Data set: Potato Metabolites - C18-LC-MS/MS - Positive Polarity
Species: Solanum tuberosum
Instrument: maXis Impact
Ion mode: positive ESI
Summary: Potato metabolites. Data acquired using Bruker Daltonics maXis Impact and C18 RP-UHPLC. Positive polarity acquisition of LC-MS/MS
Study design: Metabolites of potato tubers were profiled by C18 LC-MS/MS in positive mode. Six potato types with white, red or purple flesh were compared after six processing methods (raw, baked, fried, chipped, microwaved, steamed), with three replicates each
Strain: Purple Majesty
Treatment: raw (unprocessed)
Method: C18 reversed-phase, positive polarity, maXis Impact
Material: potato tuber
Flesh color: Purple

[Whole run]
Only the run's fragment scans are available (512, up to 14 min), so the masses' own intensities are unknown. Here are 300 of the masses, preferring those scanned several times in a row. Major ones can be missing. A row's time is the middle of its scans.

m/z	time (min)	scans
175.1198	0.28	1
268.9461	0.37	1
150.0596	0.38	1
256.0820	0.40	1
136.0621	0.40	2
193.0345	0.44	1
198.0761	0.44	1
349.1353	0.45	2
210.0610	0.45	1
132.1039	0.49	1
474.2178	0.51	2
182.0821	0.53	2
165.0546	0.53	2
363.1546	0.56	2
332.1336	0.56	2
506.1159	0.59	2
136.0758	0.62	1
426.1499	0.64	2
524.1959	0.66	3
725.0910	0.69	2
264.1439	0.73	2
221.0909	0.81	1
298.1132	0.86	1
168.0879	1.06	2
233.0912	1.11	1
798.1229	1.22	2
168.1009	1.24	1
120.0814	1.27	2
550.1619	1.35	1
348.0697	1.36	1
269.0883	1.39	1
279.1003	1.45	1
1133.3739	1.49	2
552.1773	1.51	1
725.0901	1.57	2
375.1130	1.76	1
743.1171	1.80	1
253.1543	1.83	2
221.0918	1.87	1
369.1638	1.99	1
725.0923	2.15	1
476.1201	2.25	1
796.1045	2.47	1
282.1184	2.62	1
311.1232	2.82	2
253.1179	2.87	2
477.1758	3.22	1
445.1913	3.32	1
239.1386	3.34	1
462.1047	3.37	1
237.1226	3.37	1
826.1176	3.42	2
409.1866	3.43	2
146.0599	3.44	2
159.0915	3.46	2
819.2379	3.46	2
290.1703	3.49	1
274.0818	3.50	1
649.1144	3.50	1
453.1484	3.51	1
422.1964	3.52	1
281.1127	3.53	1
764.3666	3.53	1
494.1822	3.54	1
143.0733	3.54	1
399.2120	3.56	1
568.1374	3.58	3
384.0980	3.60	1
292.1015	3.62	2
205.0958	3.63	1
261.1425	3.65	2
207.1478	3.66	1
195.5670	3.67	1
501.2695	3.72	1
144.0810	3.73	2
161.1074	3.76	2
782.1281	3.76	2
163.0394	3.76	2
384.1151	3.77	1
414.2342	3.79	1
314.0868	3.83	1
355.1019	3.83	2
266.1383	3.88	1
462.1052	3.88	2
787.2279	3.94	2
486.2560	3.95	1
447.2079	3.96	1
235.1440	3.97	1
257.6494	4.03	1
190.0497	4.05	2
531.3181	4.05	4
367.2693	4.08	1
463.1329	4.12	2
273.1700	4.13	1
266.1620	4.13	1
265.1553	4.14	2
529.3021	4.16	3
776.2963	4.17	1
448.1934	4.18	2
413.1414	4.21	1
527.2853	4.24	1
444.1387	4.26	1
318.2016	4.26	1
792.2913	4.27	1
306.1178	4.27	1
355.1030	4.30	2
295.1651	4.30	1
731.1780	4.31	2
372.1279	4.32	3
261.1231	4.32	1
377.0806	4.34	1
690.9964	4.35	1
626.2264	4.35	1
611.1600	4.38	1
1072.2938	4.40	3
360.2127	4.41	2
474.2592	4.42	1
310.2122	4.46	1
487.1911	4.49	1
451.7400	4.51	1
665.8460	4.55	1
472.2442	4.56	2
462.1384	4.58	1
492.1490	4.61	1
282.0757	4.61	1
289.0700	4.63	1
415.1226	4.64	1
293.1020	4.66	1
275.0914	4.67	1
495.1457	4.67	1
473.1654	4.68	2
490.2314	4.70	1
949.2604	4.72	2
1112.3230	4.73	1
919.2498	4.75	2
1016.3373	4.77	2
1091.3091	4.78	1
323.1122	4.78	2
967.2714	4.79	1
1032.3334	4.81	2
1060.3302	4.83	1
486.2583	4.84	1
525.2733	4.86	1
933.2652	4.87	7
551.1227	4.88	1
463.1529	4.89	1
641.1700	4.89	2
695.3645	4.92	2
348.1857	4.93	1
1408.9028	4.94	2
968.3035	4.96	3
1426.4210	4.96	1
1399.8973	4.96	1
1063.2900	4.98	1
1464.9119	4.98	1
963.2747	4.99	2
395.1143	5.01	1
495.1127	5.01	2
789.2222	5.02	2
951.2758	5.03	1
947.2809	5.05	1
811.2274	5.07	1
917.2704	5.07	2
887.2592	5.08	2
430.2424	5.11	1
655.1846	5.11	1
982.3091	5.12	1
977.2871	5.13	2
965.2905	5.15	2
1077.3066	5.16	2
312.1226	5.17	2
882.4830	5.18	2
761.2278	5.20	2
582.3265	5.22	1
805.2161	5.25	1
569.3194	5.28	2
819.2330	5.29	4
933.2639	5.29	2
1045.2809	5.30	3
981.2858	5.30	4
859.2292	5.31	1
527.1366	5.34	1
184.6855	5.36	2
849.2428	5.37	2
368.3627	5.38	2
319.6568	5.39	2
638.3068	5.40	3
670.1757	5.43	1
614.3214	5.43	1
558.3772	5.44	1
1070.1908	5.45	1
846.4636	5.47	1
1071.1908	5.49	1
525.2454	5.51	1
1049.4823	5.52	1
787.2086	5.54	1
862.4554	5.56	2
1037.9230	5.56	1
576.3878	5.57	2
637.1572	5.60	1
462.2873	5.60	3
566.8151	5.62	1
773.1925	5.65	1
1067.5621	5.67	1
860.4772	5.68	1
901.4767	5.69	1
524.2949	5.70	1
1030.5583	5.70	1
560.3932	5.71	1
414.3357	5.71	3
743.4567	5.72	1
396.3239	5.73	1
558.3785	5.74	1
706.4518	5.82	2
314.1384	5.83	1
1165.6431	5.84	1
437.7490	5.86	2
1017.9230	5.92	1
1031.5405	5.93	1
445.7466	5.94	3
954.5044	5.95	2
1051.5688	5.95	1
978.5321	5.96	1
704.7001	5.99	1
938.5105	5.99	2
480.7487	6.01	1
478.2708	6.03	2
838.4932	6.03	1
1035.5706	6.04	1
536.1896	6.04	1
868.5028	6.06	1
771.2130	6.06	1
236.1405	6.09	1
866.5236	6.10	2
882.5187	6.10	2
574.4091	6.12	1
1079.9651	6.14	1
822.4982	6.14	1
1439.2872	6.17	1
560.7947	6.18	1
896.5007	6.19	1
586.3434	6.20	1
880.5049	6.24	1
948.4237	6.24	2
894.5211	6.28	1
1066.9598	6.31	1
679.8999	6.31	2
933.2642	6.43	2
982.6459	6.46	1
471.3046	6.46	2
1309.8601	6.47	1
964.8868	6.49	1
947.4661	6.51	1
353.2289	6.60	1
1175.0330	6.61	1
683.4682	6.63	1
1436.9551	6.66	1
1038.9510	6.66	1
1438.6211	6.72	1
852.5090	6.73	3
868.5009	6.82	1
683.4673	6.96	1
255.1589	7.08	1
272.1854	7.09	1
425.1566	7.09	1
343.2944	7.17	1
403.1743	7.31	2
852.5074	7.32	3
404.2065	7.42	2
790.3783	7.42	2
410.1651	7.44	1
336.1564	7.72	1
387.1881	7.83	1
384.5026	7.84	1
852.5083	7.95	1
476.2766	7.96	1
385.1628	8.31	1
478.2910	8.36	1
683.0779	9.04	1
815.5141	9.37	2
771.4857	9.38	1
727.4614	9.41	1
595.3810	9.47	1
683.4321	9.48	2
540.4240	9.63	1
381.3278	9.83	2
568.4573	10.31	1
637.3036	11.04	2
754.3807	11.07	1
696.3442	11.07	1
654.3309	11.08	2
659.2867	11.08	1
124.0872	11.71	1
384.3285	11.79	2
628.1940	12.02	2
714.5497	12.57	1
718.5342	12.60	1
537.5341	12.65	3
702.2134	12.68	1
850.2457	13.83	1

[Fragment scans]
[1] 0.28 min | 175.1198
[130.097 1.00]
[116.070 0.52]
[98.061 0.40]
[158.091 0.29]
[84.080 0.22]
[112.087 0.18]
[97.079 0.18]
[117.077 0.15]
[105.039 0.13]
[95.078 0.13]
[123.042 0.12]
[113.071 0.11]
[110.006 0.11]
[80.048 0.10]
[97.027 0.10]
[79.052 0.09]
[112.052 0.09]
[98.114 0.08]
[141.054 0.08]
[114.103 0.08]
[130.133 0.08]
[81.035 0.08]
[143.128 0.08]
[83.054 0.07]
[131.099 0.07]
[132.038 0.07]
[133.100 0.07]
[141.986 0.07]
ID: [M+H]+ of C6H14N4O2, probably Arginine, NC(N)=NCCCC(N)C(=O)O. (p = 0.83). Class: Carboxylic acids and derivatives.
Peak formulas, by exact mass: 84.080 C5H10N+ loss of CH5N3O2; 98.061 C5H8NO+ loss of CH7N3O; 112.087 C5H10N3+ loss of CH5NO2; 113.071 C5H9N2O+ loss of CH6N2O; 114.103 C5H12N3+ loss of CH3NO2; 116.070 C5H10NO2+ loss of CH5N3; 130.097 C5H12N3O+ loss of CH3NO
Structure candidates for C6H14N4O2 [M+H]+, most likely first: Arginine, NC(N)=NCCCC(N)C(=O)O (83%); other (17%)

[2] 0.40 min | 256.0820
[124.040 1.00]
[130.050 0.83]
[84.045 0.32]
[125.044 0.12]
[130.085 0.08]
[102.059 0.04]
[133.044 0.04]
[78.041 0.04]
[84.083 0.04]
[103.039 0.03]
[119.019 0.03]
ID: [M+H]+ of C11H13NO6; best candidate, uncertain: ribosylnicotinic acid, O=C([O-])c1ccc[n+](C2OC(CO)C(O)C2O)c1. (p = 0.70).
Peak formulas, by exact mass: 84.045 C4H6NO+; 124.040 C6H6NO2+; 130.050 C5H8NO3+
Structure candidates for C11H13NO6 [M+H]+, most likely first: ribosylnicotinic acid, O=C([O-])c1ccc[n+](C2OC(CO)C(O)C2O)c1 (70%); other (30%)

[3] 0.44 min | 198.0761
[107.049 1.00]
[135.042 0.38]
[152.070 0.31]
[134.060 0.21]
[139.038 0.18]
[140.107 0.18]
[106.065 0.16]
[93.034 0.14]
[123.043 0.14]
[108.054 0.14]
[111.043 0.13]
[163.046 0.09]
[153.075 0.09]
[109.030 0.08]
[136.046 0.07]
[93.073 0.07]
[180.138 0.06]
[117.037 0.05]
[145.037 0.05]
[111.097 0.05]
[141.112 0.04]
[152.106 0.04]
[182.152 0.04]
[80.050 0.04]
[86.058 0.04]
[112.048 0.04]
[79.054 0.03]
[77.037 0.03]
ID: [M+H]+ of C9H11NO4; best candidate, uncertain: dopa, NC(Cc1ccc(O)c(O)c1)C(=O)O. (p = 0.53). Class: Carboxylic acids and derivatives.
Peak formulas, by exact mass: 93.034 C6H5O+; 106.065 C7H8N+ loss of C2H4O4; 107.049 C7H7O+ loss of C2H5NO3; 111.043 C6H7O2+ loss of C3H5NO2; 123.043 C7H7O2+ loss of C2H5NO2; 134.060 C8H8NO+ loss of CH2O2 + H2O; 139.038 C7H7O3+ loss of C2H5NO; 152.070 C8H10NO2+ loss of CH2O2
Structure candidates for C9H11NO4 [M+H]+, most likely first: dopa, NC(Cc1ccc(O)c(O)c1)C(=O)O (53%); NC(O)Cc1ccc(O)c(OC=O)c1 (in silico) (9%); other (38%)

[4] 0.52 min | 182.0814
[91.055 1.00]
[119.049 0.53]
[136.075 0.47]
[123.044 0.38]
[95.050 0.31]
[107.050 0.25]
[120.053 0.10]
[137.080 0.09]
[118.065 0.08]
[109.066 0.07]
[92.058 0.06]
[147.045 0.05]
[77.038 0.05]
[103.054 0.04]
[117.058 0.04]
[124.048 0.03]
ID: Putatively Tyrosine (C9H11NO3, [M+H]+): NC(Cc1ccc(O)cc1)C(=O)O.
Peak formulas, by exact mass: 77.038 C6H5+ phenyl; 91.055 C7H7+ benzyl/tropylium; 95.050 C6H7O+ loss of C3H5NO2; 107.050 C7H7O+ hydroxybenzyl; 109.066 C7H9O+ loss of C2H3NO2; 119.049 C8H7O+ loss of CH5NO2; 123.044 C7H7O2+ loss of C2H5NO; 136.075 C8H10NO+ tyrosine immonium; 147.045 C9H7O2+ loss of H2O + NH3

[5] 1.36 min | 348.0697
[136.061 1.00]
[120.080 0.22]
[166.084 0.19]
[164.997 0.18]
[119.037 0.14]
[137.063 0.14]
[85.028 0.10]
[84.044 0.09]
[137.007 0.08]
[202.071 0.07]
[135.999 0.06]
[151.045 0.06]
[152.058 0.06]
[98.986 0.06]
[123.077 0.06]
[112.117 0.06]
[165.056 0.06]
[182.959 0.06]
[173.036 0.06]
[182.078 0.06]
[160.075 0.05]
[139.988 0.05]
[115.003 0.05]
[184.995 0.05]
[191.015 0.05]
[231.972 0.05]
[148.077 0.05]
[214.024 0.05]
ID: [M+H]+ of C10H14N5O7P: 3'-AMP, Nc1ncnc2c1ncn2C1OC(CO)C(OP(=O)(O)O)C1O, or an isomer much like it. (p = 0.93).
Peak formulas, by exact mass: 84.044 C4H6NO+; 85.028 C4H5O2+; 115.003 C4H3O4+; 120.080 C8H10N+; 123.077 C3H11N2O3+; 173.036 C7H10O3P+

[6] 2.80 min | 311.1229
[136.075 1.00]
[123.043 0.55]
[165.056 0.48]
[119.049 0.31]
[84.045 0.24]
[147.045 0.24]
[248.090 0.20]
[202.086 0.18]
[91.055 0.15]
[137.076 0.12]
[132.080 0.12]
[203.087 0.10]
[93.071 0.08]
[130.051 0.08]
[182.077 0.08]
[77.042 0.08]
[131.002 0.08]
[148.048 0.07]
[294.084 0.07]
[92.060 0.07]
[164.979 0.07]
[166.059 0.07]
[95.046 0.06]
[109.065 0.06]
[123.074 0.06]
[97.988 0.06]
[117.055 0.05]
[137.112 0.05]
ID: [M+H]+ of C14H18N2O6, probably Glutamyltyrosine, NC(CCC(=O)NC(Cc1ccc(O)cc1)C(=O)O)C(=O)O. (p = 0.76). Class: Carboxylic acids and derivatives.
Peak formulas, by exact mass: 84.045 C4H6NO+; 91.055 C7H7+ benzyl/tropylium; 97.988 C3NO3+; 109.065 C7H9O+; 117.055 C5H9O3+; 119.049 C8H7O+; 130.051 C5H8NO3+; 132.080 C9H10N+; 136.075 C8H10NO+ tyrosine immonium; 147.045 C9H7O2+; 165.056 C9H9O3+; 202.086 C12H12NO2+; 248.090 C13H14NO4+ loss of CH5NO2
Structure candidates for C14H18N2O6 [M+H]+, most likely first: Glutamyltyrosine, NC(CCC(=O)NC(Cc1ccc(O)cc1)C(=O)O)C(=O)O (76%); other (24%)

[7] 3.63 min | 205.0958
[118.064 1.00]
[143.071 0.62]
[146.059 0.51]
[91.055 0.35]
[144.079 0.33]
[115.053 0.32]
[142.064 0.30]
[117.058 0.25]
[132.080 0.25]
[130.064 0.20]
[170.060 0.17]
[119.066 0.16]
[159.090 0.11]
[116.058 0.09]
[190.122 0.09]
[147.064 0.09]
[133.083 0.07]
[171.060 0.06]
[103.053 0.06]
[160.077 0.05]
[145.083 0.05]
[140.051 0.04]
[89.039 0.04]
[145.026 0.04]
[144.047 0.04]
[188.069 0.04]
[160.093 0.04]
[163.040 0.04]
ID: Level 2: Tryptophan | C11H12N2O2 | [M+H]+ | NC(Cc1c[nH]c2ccccc12)C(=O)O. Class: Organoheterocyclic compounds > Indoles and derivatives.
Peak formulas, by exact mass: 89.039 C7H5+; 91.055 C7H7+; 115.053 C9H7+ loss of C2H6N2O2; 118.064 C8H8N+ loss of C3H5NO2; 132.080 C9H10N+ loss of C2H3NO2; 142.064 C10H8N+ loss of CH5NO2; 146.059 C9H8NO+ loss of C2H5NO; 170.060 C11H8NO+ loss of H2O + NH3

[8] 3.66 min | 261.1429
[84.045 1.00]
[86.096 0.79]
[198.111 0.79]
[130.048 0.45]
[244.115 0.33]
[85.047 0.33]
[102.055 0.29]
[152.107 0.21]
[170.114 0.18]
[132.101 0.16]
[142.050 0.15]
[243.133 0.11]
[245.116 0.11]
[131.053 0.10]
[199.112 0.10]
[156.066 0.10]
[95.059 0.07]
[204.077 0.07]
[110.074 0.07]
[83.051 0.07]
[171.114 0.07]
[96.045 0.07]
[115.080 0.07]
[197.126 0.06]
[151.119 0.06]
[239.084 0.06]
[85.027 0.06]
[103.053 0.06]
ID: [M+H]+ of C11H20N2O5; a weak lead is gamma-Glutamylleucine, CC(C)CC(NC(=O)CCC(N)C(=O)O)C(=O)O or something close to it. (p = 0.52). Class: Carboxylic acids and derivatives. This scan alone may not settle the call.
Peak formulas, by exact mass: 84.045 C4H6NO+; 86.096 C5H12N+; 95.059 C5H7N2+; 96.045 C5H6NO+; 102.055 C4H8NO2+; 142.050 C6H8NO3+; 152.107 C9H14NO+; 156.066 C7H10NO3+; 243.133 C11H19N2O4+ loss of H2O
Structure candidates for C11H20N2O5 [M+H]+, most likely first: gamma-Glutamylleucine, CC(C)CC(NC(=O)CCC(N)C(=O)O)C(=O)O (28%); gamma-Glu-Ile, CCC(C)C(NC(=O)CCC(N)C(=O)O)C(=O)O (22%); Glu-Leu, CC(C)CC(NC(=O)C(N)CCC(=O)O)C(=O)O (3%); other (47%)

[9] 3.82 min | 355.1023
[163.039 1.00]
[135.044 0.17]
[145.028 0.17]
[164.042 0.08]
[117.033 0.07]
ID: Chlorogenic Acid, C16H18O9, [M+H]+, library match (level 2). SMILES O=C(C=Cc1ccc(O)c(O)c1)OC1CC(O)(C(=O)O)CC(O)C1O The spectrum does not separate it from Cryptochlorogenic acid (O=C(C=Cc1ccc(O)c(O)c1)OC1C(O)CC(O)(C(=O)O)CC1O). Class: Organooxygen compounds.
Peak formulas, by exact mass: 117.033 C8H5O+; 135.044 C8H7O2+; 145.028 C9H5O2+; 163.039 C9H7O3+

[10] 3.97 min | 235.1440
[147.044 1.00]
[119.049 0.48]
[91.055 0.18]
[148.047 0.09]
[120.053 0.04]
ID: [M+H]+, C13H18N2O2, NCCCCNC(=O)C=Cc1ccc(O)cc1, Coumaroyl putrescin [level 2]. Compound class: Phenylpropanoids and polyketides > Cinnamic acids and derivatives.
Peak formulas, by exact mass: 91.055 C7H7+ benzyl/tropylium; 119.049 C8H7O+; 147.044 C9H7O2+ coumaroyl acylium

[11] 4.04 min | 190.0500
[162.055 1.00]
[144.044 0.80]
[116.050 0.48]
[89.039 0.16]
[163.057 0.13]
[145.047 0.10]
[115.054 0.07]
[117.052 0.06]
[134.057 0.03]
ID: [M+H]+ of C10H7NO3. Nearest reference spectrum Kynurenic acid, O=C(O)c1cc(O)c2ccccc2n1; the fit is partial, so an isomer is as likely. The spectrum does not separate it from 1-oxo-1,2-dihydroisoquinoline-3-carboxylic acid (O=C(O)c1cc2ccccc2c(=O)[nH]1).
Peak formulas, by exact mass: 89.039 C7H5+; 116.050 C8H6N+ loss of C2H2O3; 144.044 C9H6NO+ loss of CH2O2; 162.055 C9H8NO2+ loss of CO

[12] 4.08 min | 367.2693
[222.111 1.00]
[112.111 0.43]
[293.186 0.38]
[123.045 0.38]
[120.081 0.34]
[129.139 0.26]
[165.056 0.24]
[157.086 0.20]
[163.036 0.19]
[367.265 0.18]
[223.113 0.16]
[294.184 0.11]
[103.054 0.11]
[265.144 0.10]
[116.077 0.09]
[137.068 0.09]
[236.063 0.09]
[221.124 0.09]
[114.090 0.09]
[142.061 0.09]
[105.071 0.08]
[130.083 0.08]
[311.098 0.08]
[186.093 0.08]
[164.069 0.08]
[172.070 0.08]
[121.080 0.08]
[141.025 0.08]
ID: [M+H]+ of C19H34N4O3; best candidate, uncertain: NCCCNCCCCNCCCNC(=O)CCc1ccc(O)c(O)c1. (p = 0.54).
Peak formulas, by exact mass: 103.054 C8H7+; 112.111 C7H14N+; 120.081 C8H10N+; 123.045 C7H7O2+; 129.139 C7H17N2+; 142.061 C5H8N3O2+; 157.086 C8H13O3+; 165.056 C9H9O3+; 222.111 C10H14N4O2+•; 293.186 C16H25N2O3+ loss of C3H10N2
Structure candidates for C19H34N4O3 [M+H]+, most likely first: NCCCNCCCCNCCCNC(=O)CCc1ccc(O)c(O)c1 (54%); NCCCNCCCCN(CCCN)C(=O)CCc1ccc(O)c(O)c1 (7%); other (39%)

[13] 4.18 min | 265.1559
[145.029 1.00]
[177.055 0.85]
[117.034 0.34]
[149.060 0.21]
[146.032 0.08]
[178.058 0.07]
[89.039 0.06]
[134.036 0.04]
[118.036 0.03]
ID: C14H20N2O3, seen as [M+H]+. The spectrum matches Feruloylputrescine, COc1cc(C=CC(=O)NCCCCN)ccc1O (MSI level 2).
Peak formulas, by exact mass: 89.039 C7H5+; 117.034 C8H5O+; 145.029 C9H5O2+; 149.060 C9H9O2+; 177.055 C10H9O3+ feruloyl acylium

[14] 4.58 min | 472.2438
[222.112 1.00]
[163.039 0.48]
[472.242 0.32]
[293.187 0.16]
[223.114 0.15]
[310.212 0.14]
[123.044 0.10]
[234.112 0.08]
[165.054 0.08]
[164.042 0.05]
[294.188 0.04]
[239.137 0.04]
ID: [M+H]+ of C25H33N3O6; best candidate, uncertain: O=C(C=Cc1ccc(O)c(O)c1)NCCCCNCCCNC(=O)CCc1ccc(O)c(O)c1. (p = 0.61). Class: Phenols.
Peak formulas, by exact mass: 123.044 C7H7O2+; 163.039 C9H7O3+; 165.054 C9H9O3+; 222.112 C12H16NO3+; 234.112 C13H16NO3+; 293.187 C16H25N2O3+; 310.212 C16H28N3O3+; 472.242 precursor
Structure candidates for C25H33N3O6 [M+H]+, most likely first: O=C(C=Cc1ccc(O)c(O)c1)NCCCCNCCCNC(=O)CCc1ccc(O)c(O)c1 (61%); other (39%)

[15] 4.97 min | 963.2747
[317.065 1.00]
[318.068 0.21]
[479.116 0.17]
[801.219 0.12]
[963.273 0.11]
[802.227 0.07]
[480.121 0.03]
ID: [M]+ of C44H51O24; a weak lead is COc1cc(C=CC(=O)OC2C(C)OC(OCC3OC(Oc4cc5c(OC6OC(CO)C(O)C(O)C6O)cc(O)cc5[o+]c4-c4cc(O)c(O)c(OC)c4)C(O)C(O)C3O)C(O)C2O)ccc1O or something close to it. (p = 0.53). Class: Flavonoids.
Peak formulas, by exact mass: 317.065 C16H13O7+; 479.116 C22H23O12+; 801.219 C38H41O19+; 963.273 precursor
Structure candidates for C44H51O24 [M]+, most likely first: COc1cc(C=CC(=O)OC2C(C)OC(OCC3OC(Oc4cc5c(OC6OC(CO)C(O)C(O)C6O)cc(O)cc5[o+]c4-c4cc(O)c(O)c(OC)c4)C(O)C(O)C3O)C(O)C2O)ccc1O (33%); COc1ccc(C=CC(=O)OC2C(C)OC(OCC3OC(Oc4cc5c(OC6OC(CO)C(O)C(O)C6O)cc(O)cc5[o+]c4-c4cc(O)c(O)c(OC)c4)C(O)C(O)C3O)C(O)C2O)cc1O (4%); COc1cc(C=CC(=O)OC2C(O)C(C)OC(OC3C(CO)OC(Oc4cc5c(OC6OC(CO)C(O)C(O)C6O)cc(O)cc5[o+]c4-c4cc(O)c(O)c(OC)c4)C(O)C3O)C2O)ccc1O (4%); other (59%)

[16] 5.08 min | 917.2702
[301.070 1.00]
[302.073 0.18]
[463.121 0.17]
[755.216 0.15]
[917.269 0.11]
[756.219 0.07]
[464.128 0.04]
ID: C43H49O22, [M]+, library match (level 2). SMILES COc1cc(-c2[o+]c3cccc(OC4OC(CO)C(O)C(O)C4O)c3cc2OC2OC(COC3OC(C)C(OC(=O)C=Cc4ccc(O)cc4)C(O)C3O)C(O)C(O)C2O)cc(O)c1O Stereochemistry is not determined.
Peak formulas, by exact mass: 301.070 C16H13O6+; 463.121 C22H23O11+; 755.216 C37H39O17+; 917.269 precursor

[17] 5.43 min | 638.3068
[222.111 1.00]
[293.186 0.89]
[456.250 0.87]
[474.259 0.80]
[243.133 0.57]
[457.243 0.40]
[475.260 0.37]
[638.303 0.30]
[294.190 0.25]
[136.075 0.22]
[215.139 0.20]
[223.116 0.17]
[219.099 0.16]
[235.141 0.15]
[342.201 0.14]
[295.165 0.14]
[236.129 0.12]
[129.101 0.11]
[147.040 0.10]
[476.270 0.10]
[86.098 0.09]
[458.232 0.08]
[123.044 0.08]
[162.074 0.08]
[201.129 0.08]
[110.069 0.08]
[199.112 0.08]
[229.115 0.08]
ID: [M+H]+ of C34H43N3O9; best candidate, uncertain: O=C(CCc1ccc(O)c(O)c1)NCCCCN(CCCNC(=O)CCc1ccc(O)c(O)c1)C(=O)CCc1ccc(O)c(O)c1. (p = 0.54). Class: Phenols.
Peak formulas, by exact mass: 123.044 C7H7O2+; 129.101 C6H13N2O+; 136.075 C8H10NO+; 147.040 C4H7N2O4+; 199.112 C14H15O+; 215.139 C10H19N2O3+; 219.099 C11H13N3O2+•; 222.111 C12H16NO3+; 236.129 C13H18NO3+; 243.133 C11H19N2O4+; 293.186 C16H25N2O3+; 295.165 C15H23N2O4+; 342.201 C16H28N3O5+; 456.250 C25H34N3O5+; 457.243 C23H37O9+; 458.232 C29H32NO4+; 474.259 C25H36N3O6+; 476.270 C32H34N3O+; 638.303 precursor
Structure candidates for C34H43N3O9 [M+H]+, most likely first: O=C(CCc1ccc(O)c(O)c1)NCCCCN(CCCNC(=O)CCc1ccc(O)c(O)c1)C(=O)CCc1ccc(O)c(O)c1 (54%); other (46%)

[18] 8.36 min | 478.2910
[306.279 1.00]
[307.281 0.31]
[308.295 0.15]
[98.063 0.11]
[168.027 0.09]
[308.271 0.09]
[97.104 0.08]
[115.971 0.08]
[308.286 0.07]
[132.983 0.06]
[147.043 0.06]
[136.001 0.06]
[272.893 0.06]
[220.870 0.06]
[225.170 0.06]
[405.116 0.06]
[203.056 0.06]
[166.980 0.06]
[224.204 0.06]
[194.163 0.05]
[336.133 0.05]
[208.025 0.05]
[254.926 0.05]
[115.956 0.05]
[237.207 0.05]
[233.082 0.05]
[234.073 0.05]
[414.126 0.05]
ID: [M+H]+ of C23H44NO7P; a weak lead is GP-NAE 18:2, CCCCCC=CCC=CCCCCCCCC(=O)NCCOP(=O)(O)OCC(O)CO or something close to it. (p = 0.50).
Peak formulas, by exact mass: 147.043 C9H7O2+; 233.082 C13H13O4+; 234.073 C5H17NO7P+; 306.279 C20H36NO+; 308.295 C20H38NO+
Structure candidates for C23H44NO7P [M+H]+, most likely first: GP-NAE 18:2, CCCCCC=CCC=CCCCCCCCC(=O)NCCOP(=O)(O)OCC(O)CO (40%); CCCCCC=CCC=CCCCCCCCC(=O)C(CN)OP(=O)(O)OCC(O)CO (9%); other (51%)

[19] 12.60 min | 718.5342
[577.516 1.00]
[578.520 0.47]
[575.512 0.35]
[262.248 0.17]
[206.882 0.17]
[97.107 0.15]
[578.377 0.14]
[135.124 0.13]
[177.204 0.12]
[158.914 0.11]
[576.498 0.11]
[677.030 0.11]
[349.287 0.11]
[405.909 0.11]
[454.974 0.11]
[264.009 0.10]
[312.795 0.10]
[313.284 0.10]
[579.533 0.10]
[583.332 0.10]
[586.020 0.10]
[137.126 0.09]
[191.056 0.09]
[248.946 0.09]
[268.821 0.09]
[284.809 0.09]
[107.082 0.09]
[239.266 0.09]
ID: PE 34:1, C39H76NO8P, [M+H]+; phosphatidylethanolamine by its class-specific fragments. Sum composition; the individual chains are not resolved.
Peak formulas, by exact mass: 576.498 C36H66NO4+; 577.516 C37H69O4+; 579.533 C37H71O4+

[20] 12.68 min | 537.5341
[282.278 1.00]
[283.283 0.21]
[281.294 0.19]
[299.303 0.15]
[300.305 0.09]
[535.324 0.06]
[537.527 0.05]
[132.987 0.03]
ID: [M+H]+ of C34H68N2O2; a weak lead is N-[2-(hexadecanoylamino)ethyl]hexadecanamide, CCCCCCCCCCCCCCCC(=O)NCCNC(=O)CCCCCCCCCCCCCCC or something close to it. This scan alone may not settle the call. (p = 0.70).
Peak formulas, by exact mass: 281.294 C18H37N2+; 282.278 C18H36NO+

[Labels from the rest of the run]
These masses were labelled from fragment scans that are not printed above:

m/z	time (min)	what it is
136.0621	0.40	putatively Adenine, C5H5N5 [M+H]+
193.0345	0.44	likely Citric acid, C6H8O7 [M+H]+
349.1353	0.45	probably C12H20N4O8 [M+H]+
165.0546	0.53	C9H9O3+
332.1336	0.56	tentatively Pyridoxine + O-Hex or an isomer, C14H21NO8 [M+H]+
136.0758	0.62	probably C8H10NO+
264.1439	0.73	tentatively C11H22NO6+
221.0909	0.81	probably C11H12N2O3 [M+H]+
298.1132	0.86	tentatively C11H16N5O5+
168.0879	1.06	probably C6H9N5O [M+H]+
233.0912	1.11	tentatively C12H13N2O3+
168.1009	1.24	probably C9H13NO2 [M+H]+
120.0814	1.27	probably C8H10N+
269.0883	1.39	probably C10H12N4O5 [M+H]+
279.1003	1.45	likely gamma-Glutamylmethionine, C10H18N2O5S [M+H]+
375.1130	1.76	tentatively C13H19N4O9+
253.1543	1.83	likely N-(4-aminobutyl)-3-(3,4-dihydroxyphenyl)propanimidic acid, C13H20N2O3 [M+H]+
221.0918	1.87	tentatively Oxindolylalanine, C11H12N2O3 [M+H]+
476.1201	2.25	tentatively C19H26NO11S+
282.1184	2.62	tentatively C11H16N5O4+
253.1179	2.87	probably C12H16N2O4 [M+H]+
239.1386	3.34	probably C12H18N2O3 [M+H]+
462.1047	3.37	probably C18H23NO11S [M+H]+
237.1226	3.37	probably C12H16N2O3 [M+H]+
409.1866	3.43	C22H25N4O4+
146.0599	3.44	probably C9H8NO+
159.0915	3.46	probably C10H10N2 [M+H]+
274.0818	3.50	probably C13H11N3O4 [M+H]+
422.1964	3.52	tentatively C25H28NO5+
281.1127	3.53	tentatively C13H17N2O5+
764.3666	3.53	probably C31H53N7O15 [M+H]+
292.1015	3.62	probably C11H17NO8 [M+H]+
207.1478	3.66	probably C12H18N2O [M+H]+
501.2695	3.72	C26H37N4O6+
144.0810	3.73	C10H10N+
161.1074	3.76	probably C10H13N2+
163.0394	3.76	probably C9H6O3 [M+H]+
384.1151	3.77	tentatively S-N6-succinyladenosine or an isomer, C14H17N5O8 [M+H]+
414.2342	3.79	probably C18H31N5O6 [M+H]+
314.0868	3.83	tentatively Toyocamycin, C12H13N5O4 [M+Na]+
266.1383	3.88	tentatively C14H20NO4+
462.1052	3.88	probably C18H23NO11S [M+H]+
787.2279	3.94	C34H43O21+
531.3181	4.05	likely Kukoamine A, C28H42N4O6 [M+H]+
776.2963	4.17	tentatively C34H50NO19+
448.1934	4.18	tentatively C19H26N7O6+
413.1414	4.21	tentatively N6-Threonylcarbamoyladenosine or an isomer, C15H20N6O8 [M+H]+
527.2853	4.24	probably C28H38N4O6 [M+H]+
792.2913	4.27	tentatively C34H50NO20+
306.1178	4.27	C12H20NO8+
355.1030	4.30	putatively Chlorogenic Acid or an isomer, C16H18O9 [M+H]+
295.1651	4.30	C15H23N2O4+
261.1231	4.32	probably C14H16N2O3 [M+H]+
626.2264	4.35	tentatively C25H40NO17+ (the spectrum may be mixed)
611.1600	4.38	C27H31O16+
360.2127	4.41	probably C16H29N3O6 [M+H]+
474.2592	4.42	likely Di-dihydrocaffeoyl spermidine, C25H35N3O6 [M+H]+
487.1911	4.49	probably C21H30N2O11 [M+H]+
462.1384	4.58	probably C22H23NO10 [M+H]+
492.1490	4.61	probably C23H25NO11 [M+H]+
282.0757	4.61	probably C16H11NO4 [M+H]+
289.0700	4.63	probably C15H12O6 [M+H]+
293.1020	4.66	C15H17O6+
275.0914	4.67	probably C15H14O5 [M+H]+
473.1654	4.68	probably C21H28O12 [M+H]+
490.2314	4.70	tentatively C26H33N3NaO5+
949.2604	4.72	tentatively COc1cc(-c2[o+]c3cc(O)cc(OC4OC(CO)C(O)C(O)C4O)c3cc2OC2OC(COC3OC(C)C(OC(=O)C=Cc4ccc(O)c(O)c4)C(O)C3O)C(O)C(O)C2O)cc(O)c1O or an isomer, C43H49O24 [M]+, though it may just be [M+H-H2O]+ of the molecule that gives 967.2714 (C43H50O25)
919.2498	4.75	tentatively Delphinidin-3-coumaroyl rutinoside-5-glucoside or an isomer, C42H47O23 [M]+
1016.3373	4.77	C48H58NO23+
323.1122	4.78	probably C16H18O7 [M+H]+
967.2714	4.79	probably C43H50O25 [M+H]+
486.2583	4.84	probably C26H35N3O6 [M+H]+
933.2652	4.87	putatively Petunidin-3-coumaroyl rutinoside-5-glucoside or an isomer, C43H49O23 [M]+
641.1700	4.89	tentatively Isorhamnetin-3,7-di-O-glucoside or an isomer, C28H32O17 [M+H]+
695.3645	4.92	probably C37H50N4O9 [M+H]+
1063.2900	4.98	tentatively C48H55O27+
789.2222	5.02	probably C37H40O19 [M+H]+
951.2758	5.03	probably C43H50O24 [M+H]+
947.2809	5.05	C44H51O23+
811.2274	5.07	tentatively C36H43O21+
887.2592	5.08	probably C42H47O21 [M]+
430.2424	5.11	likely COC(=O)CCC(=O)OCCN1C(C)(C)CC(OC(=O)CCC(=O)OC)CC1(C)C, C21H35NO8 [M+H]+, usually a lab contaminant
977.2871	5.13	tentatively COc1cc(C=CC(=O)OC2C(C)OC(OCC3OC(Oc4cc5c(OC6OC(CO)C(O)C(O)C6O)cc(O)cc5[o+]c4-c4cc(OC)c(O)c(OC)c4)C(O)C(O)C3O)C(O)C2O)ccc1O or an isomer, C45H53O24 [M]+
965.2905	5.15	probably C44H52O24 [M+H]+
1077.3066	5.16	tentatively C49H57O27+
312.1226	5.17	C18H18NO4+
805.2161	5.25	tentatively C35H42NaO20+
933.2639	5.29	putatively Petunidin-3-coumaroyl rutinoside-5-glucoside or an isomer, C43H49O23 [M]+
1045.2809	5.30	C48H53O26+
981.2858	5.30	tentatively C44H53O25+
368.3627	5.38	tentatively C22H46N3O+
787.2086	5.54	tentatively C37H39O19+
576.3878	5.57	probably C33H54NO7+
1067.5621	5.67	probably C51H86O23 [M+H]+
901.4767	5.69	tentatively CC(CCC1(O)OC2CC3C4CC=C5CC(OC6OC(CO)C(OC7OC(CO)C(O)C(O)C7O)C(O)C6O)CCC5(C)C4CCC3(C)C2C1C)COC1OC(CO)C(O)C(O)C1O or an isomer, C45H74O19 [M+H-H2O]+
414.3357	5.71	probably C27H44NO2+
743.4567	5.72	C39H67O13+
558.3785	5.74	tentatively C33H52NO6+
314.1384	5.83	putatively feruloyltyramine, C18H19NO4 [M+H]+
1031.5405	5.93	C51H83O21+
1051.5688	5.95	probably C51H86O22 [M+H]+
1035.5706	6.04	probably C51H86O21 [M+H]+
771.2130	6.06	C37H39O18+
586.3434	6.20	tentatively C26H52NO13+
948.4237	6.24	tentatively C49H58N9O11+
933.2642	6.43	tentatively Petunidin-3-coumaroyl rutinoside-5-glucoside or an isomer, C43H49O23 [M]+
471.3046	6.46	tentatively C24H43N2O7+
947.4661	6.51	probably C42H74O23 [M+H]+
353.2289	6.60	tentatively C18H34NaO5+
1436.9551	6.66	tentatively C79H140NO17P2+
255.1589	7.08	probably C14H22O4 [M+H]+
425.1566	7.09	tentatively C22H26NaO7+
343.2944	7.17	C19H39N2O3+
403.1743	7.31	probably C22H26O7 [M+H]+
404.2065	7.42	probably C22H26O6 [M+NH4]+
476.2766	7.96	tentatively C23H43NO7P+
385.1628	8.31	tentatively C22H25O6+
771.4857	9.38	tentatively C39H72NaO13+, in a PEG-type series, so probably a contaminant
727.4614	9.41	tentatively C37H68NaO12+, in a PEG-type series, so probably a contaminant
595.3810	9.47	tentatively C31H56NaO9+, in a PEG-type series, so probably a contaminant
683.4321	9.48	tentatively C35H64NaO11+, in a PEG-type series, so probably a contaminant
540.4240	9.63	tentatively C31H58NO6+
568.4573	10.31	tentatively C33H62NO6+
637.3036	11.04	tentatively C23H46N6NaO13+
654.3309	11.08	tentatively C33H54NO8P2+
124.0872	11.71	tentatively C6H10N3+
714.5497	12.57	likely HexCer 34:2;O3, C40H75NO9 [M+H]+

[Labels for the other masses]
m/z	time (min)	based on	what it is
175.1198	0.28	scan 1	likely Arginine, C6H14N4O2 [M+H]+
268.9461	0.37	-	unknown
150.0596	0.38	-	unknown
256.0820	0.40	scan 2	tentatively ribosylnicotinic acid, C11H13NO6 [M+H]+
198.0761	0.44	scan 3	tentatively dopa, C9H11NO4 [M+H]+
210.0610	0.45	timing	probably [M+NH4]+ of the molecule that gives 193.0345 (likely Citric acid)
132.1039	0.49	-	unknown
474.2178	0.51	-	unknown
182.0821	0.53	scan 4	putatively Tyrosine, C9H11NO3 [M+H]+
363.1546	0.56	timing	probably [2M+H]+ of the molecule that gives 182.0821 (putatively Tyrosine)
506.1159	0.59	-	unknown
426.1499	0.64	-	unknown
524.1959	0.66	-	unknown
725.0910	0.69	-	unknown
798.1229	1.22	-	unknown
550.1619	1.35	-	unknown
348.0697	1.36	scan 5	3'-AMP or an isomer, C10H14N5O7P [M+H]+
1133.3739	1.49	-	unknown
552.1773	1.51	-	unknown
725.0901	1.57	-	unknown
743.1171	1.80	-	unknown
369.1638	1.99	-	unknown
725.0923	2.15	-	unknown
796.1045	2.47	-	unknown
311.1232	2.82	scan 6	likely Glutamyltyrosine, C14H18N2O6 [M+H]+
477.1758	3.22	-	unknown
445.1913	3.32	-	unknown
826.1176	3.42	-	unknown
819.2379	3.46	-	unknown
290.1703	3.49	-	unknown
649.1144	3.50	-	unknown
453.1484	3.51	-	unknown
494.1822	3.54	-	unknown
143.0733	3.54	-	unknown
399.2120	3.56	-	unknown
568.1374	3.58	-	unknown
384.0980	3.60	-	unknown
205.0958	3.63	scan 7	putatively Tryptophan, C11H12N2O2 [M+H]+
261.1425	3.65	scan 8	tentatively gamma-Glutamylleucine or an isomer, C11H20N2O5 [M+H]+
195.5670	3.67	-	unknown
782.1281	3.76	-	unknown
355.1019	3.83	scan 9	putatively Chlorogenic Acid or an isomer, C16H18O9 [M+H]+
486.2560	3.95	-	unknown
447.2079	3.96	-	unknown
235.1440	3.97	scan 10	putatively Coumaroyl putrescin, C13H18N2O2 [M+H]+
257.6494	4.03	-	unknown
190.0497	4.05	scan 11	tentatively Kynurenic acid or an isomer, C10H7NO3 [M+H]+
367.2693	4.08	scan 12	tentatively NCCCNCCCCNCCCNC(=O)CCc1ccc(O)c(O)c1, C19H34N4O3 [M+H]+
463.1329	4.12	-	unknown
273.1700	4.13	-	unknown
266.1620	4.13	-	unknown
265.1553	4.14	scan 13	putatively Feruloylputrescine, C14H20N2O3 [M+H]+
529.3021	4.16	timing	probably [2M+H]+ of the molecule that gives 265.1553 (putatively Feruloylputrescine)
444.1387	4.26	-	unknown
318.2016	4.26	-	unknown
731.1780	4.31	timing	probably [2M+Na]+ of the molecule that gives 355.1030 (putatively Chlorogenic Acid or an isomer)
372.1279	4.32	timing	probably [M+NH4]+ of the molecule that gives 355.1030 (putatively Chlorogenic Acid or an isomer)
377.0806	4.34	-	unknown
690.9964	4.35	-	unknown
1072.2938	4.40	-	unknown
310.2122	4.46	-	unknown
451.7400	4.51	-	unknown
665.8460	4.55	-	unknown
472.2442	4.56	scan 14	tentatively O=C(C=Cc1ccc(O)c(O)c1)NCCCCNCCCNC(=O)CCc1ccc(O)c(O)c1, C25H33N3O6 [M+H]+
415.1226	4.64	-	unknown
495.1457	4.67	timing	probably [M+Na]+ of the molecule that gives 473.1654 (C21H28O12)
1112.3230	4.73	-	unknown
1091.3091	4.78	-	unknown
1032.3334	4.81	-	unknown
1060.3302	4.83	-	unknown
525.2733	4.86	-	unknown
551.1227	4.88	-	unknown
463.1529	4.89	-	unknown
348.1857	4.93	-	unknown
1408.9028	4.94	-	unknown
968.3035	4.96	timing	probably [M+NH4]+ of the molecule that gives 951.2758 (C43H50O24)
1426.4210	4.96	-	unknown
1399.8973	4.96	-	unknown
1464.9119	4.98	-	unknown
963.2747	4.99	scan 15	tentatively COc1cc(C=CC(=O)OC2C(C)OC(OCC3OC(Oc4cc5c(OC6OC(CO)C(O)C(O)C6O)cc(O)cc5[o+]c4-c4cc(O)c(O)c(OC)c4)C(O)C(O)C3O)C(O)C2O)ccc1O or an isomer, C44H51O24 [M]+
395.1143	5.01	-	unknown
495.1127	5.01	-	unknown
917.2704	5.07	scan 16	putatively COc1cc(-c2[o+]c3cccc(OC4OC(CO)C(O)C(O)C4O)c3cc2OC2OC(COC3OC(C)C(OC(=O)C=Cc4ccc(O)cc4)C(O)C3O)C(O)C(O)C2O)cc(O)c1O or an isomer, C43H49O22 [M]+
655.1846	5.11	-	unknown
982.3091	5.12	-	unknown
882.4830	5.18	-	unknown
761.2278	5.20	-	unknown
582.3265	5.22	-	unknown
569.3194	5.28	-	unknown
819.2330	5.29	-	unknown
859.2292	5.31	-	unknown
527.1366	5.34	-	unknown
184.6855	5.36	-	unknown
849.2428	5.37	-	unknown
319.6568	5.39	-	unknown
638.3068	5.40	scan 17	tentatively O=C(CCc1ccc(O)c(O)c1)NCCCCN(CCCNC(=O)CCc1ccc(O)c(O)c1)C(=O)CCc1ccc(O)c(O)c1, C34H43N3O9 [M+H]+
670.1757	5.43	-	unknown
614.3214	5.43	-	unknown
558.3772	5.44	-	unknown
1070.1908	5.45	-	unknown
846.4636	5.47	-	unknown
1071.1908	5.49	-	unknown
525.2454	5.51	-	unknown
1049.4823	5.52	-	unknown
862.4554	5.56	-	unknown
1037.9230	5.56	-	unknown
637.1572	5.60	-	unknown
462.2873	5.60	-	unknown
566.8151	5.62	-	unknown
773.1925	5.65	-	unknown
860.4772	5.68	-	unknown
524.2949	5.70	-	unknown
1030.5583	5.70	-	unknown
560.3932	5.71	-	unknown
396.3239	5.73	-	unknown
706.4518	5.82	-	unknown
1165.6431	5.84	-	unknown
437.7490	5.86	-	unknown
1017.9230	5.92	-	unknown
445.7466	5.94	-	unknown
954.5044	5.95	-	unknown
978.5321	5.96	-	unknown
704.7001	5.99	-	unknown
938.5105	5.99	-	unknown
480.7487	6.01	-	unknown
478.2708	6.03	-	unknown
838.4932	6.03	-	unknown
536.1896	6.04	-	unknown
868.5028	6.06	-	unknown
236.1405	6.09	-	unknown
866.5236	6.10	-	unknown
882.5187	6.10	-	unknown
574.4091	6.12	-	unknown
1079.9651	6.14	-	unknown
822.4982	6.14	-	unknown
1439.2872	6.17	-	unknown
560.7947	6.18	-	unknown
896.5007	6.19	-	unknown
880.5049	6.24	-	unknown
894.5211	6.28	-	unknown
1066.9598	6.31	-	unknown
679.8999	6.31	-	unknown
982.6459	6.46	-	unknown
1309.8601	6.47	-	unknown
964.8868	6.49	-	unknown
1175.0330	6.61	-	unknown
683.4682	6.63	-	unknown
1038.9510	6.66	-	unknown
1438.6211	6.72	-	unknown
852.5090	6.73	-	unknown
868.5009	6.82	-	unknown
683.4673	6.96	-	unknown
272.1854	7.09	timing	probably [M+NH4]+ of the molecule that gives 255.1589 (C14H22O4)
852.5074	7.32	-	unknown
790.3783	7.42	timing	probably [2M+NH4]+ of the molecule that gives 404.2065 (C22H26O6)
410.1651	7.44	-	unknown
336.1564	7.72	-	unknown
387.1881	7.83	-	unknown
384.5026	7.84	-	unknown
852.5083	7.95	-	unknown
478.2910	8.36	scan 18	tentatively GP-NAE 18:2 or an isomer, C23H44NO7P [M+H]+
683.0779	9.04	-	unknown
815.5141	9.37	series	probably a PEG-type polymer or detergent, in a series with steps of C2H4O
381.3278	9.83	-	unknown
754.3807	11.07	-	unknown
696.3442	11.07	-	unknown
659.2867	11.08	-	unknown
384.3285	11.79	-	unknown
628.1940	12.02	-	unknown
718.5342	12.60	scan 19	PE 34:1, C39H76NO8P [M+H]+
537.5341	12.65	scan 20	tentatively N-[2-(hexadecanoylamino)ethyl]hexadecanamide or an isomer, C34H68N2O2 [M+H]+, usually a lab contaminant
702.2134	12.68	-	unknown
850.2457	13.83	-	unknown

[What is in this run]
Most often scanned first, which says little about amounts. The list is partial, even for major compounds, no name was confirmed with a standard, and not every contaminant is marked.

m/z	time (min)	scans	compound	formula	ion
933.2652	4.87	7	putatively Petunidin-3-coumaroyl rutinoside-5-glucoside or an isomer	C43H49O23	[M]+
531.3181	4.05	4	likely Kukoamine A	C28H42N4O6	[M+H]+
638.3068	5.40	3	tentatively O=C(CCc1ccc(O)c(O)c1)NCCCCN(CCCNC(=O)CCc1ccc(O)c(O)c1)C(=O)CCc1ccc(O)c(O)c1	C34H43N3O9	[M+H]+
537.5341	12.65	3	tentatively N-[2-(hexadecanoylamino)ethyl]hexadecanamide or an isomer, usually a lab contaminant	C34H68N2O2	[M+H]+
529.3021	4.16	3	putatively Feruloylputrescine	C14H20N2O3	probably [2M+H]+
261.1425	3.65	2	tentatively gamma-Glutamylleucine or an isomer	C11H20N2O5	[M+H]+
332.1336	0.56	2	tentatively Pyridoxine + O-Hex or an isomer	C14H21NO8	[M+H]+
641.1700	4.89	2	tentatively Isorhamnetin-3,7-di-O-glucoside or an isomer	C28H32O17	[M+H]+
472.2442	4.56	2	tentatively O=C(C=Cc1ccc(O)c(O)c1)NCCCCNCCCNC(=O)CCc1ccc(O)c(O)c1	C25H33N3O6	[M+H]+
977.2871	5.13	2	tentatively COc1cc(C=CC(=O)OC2C(C)OC(OCC3OC(Oc4cc5c(OC6OC(CO)C(O)C(O)C6O)cc(O)cc5[o+]c4-c4cc(OC)c(O)c(OC)c4)C(O)C(O)C3O)C(O)C2O)ccc1O or an isomer	C45H53O24	[M]+
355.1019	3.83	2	putatively Chlorogenic Acid or an isomer	C16H18O9	[M+H]+
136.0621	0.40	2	putatively Adenine	C5H5N5	[M+H]+
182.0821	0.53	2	putatively Tyrosine	C9H11NO3	[M+H]+
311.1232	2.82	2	likely Glutamyltyrosine	C14H18N2O6	[M+H]+
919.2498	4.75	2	tentatively Delphinidin-3-coumaroyl rutinoside-5-glucoside or an isomer	C42H47O23	[M]+
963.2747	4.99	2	tentatively COc1cc(C=CC(=O)OC2C(C)OC(OCC3OC(Oc4cc5c(OC6OC(CO)C(O)C(O)C6O)cc(O)cc5[o+]c4-c4cc(O)c(O)c(OC)c4)C(O)C(O)C3O)C(O)C2O)ccc1O or an isomer	C44H51O24	[M]+
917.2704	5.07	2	putatively COc1cc(-c2[o+]c3cccc(OC4OC(CO)C(O)C(O)C4O)c3cc2OC2OC(COC3OC(C)C(OC(=O)C=Cc4ccc(O)cc4)C(O)C3O)C(O)C(O)C2O)cc(O)c1O or an isomer	C43H49O22	[M]+
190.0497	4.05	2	tentatively Kynurenic acid or an isomer	C10H7NO3	[M+H]+
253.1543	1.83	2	likely N-(4-aminobutyl)-3-(3,4-dihydroxyphenyl)propanimidic acid	C13H20N2O3	[M+H]+
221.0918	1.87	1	tentatively Oxindolylalanine	C11H12N2O3	[M+H]+
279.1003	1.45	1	likely gamma-Glutamylmethionine	C10H18N2O5S	[M+H]+
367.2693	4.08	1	tentatively NCCCNCCCCNCCCNC(=O)CCc1ccc(O)c(O)c1	C19H34N4O3	[M+H]+
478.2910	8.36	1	tentatively GP-NAE 18:2 or an isomer	C23H44NO7P	[M+H]+
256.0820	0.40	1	tentatively ribosylnicotinic acid	C11H13NO6	[M+H]+
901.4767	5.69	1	tentatively CC(CCC1(O)OC2CC3C4CC=C5CC(OC6OC(CO)C(OC7OC(CO)C(O)C(O)C7O)C(O)C6O)CCC5(C)C4CCC3(C)C2C1C)COC1OC(CO)C(O)C(O)C1O or an isomer	C45H74O19	[M+H-H2O]+
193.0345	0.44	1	likely Citric acid	C6H8O7	[M+H]+
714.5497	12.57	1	likely HexCer 34:2;O3	C40H75NO9	[M+H]+
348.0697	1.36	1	3'-AMP or an isomer	C10H14N5O7P	[M+H]+
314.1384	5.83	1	putatively feruloyltyramine	C18H19NO4	[M+H]+
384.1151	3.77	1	tentatively S-N6-succinyladenosine or an isomer	C14H17N5O8	[M+H]+
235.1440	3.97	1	putatively Coumaroyl putrescin	C13H18N2O2	[M+H]+
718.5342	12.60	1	PE 34:1	C39H76NO8P	[M+H]+
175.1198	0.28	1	likely Arginine	C6H14N4O2	[M+H]+
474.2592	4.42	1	likely Di-dihydrocaffeoyl spermidine	C25H35N3O6	[M+H]+
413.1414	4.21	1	tentatively N6-Threonylcarbamoyladenosine or an isomer	C15H20N6O8	[M+H]+
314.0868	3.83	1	tentatively Toyocamycin	C12H13N5O4	[M+Na]+
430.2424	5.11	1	likely COC(=O)CCC(=O)OCCN1C(C)(C)CC(OC(=O)CCC(=O)OC)CC1(C)C, usually a lab contaminant	C21H35NO8	[M+H]+
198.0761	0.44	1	tentatively dopa	C9H11NO4	[M+H]+
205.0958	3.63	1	putatively Tryptophan	C11H12N2O2	[M+H]+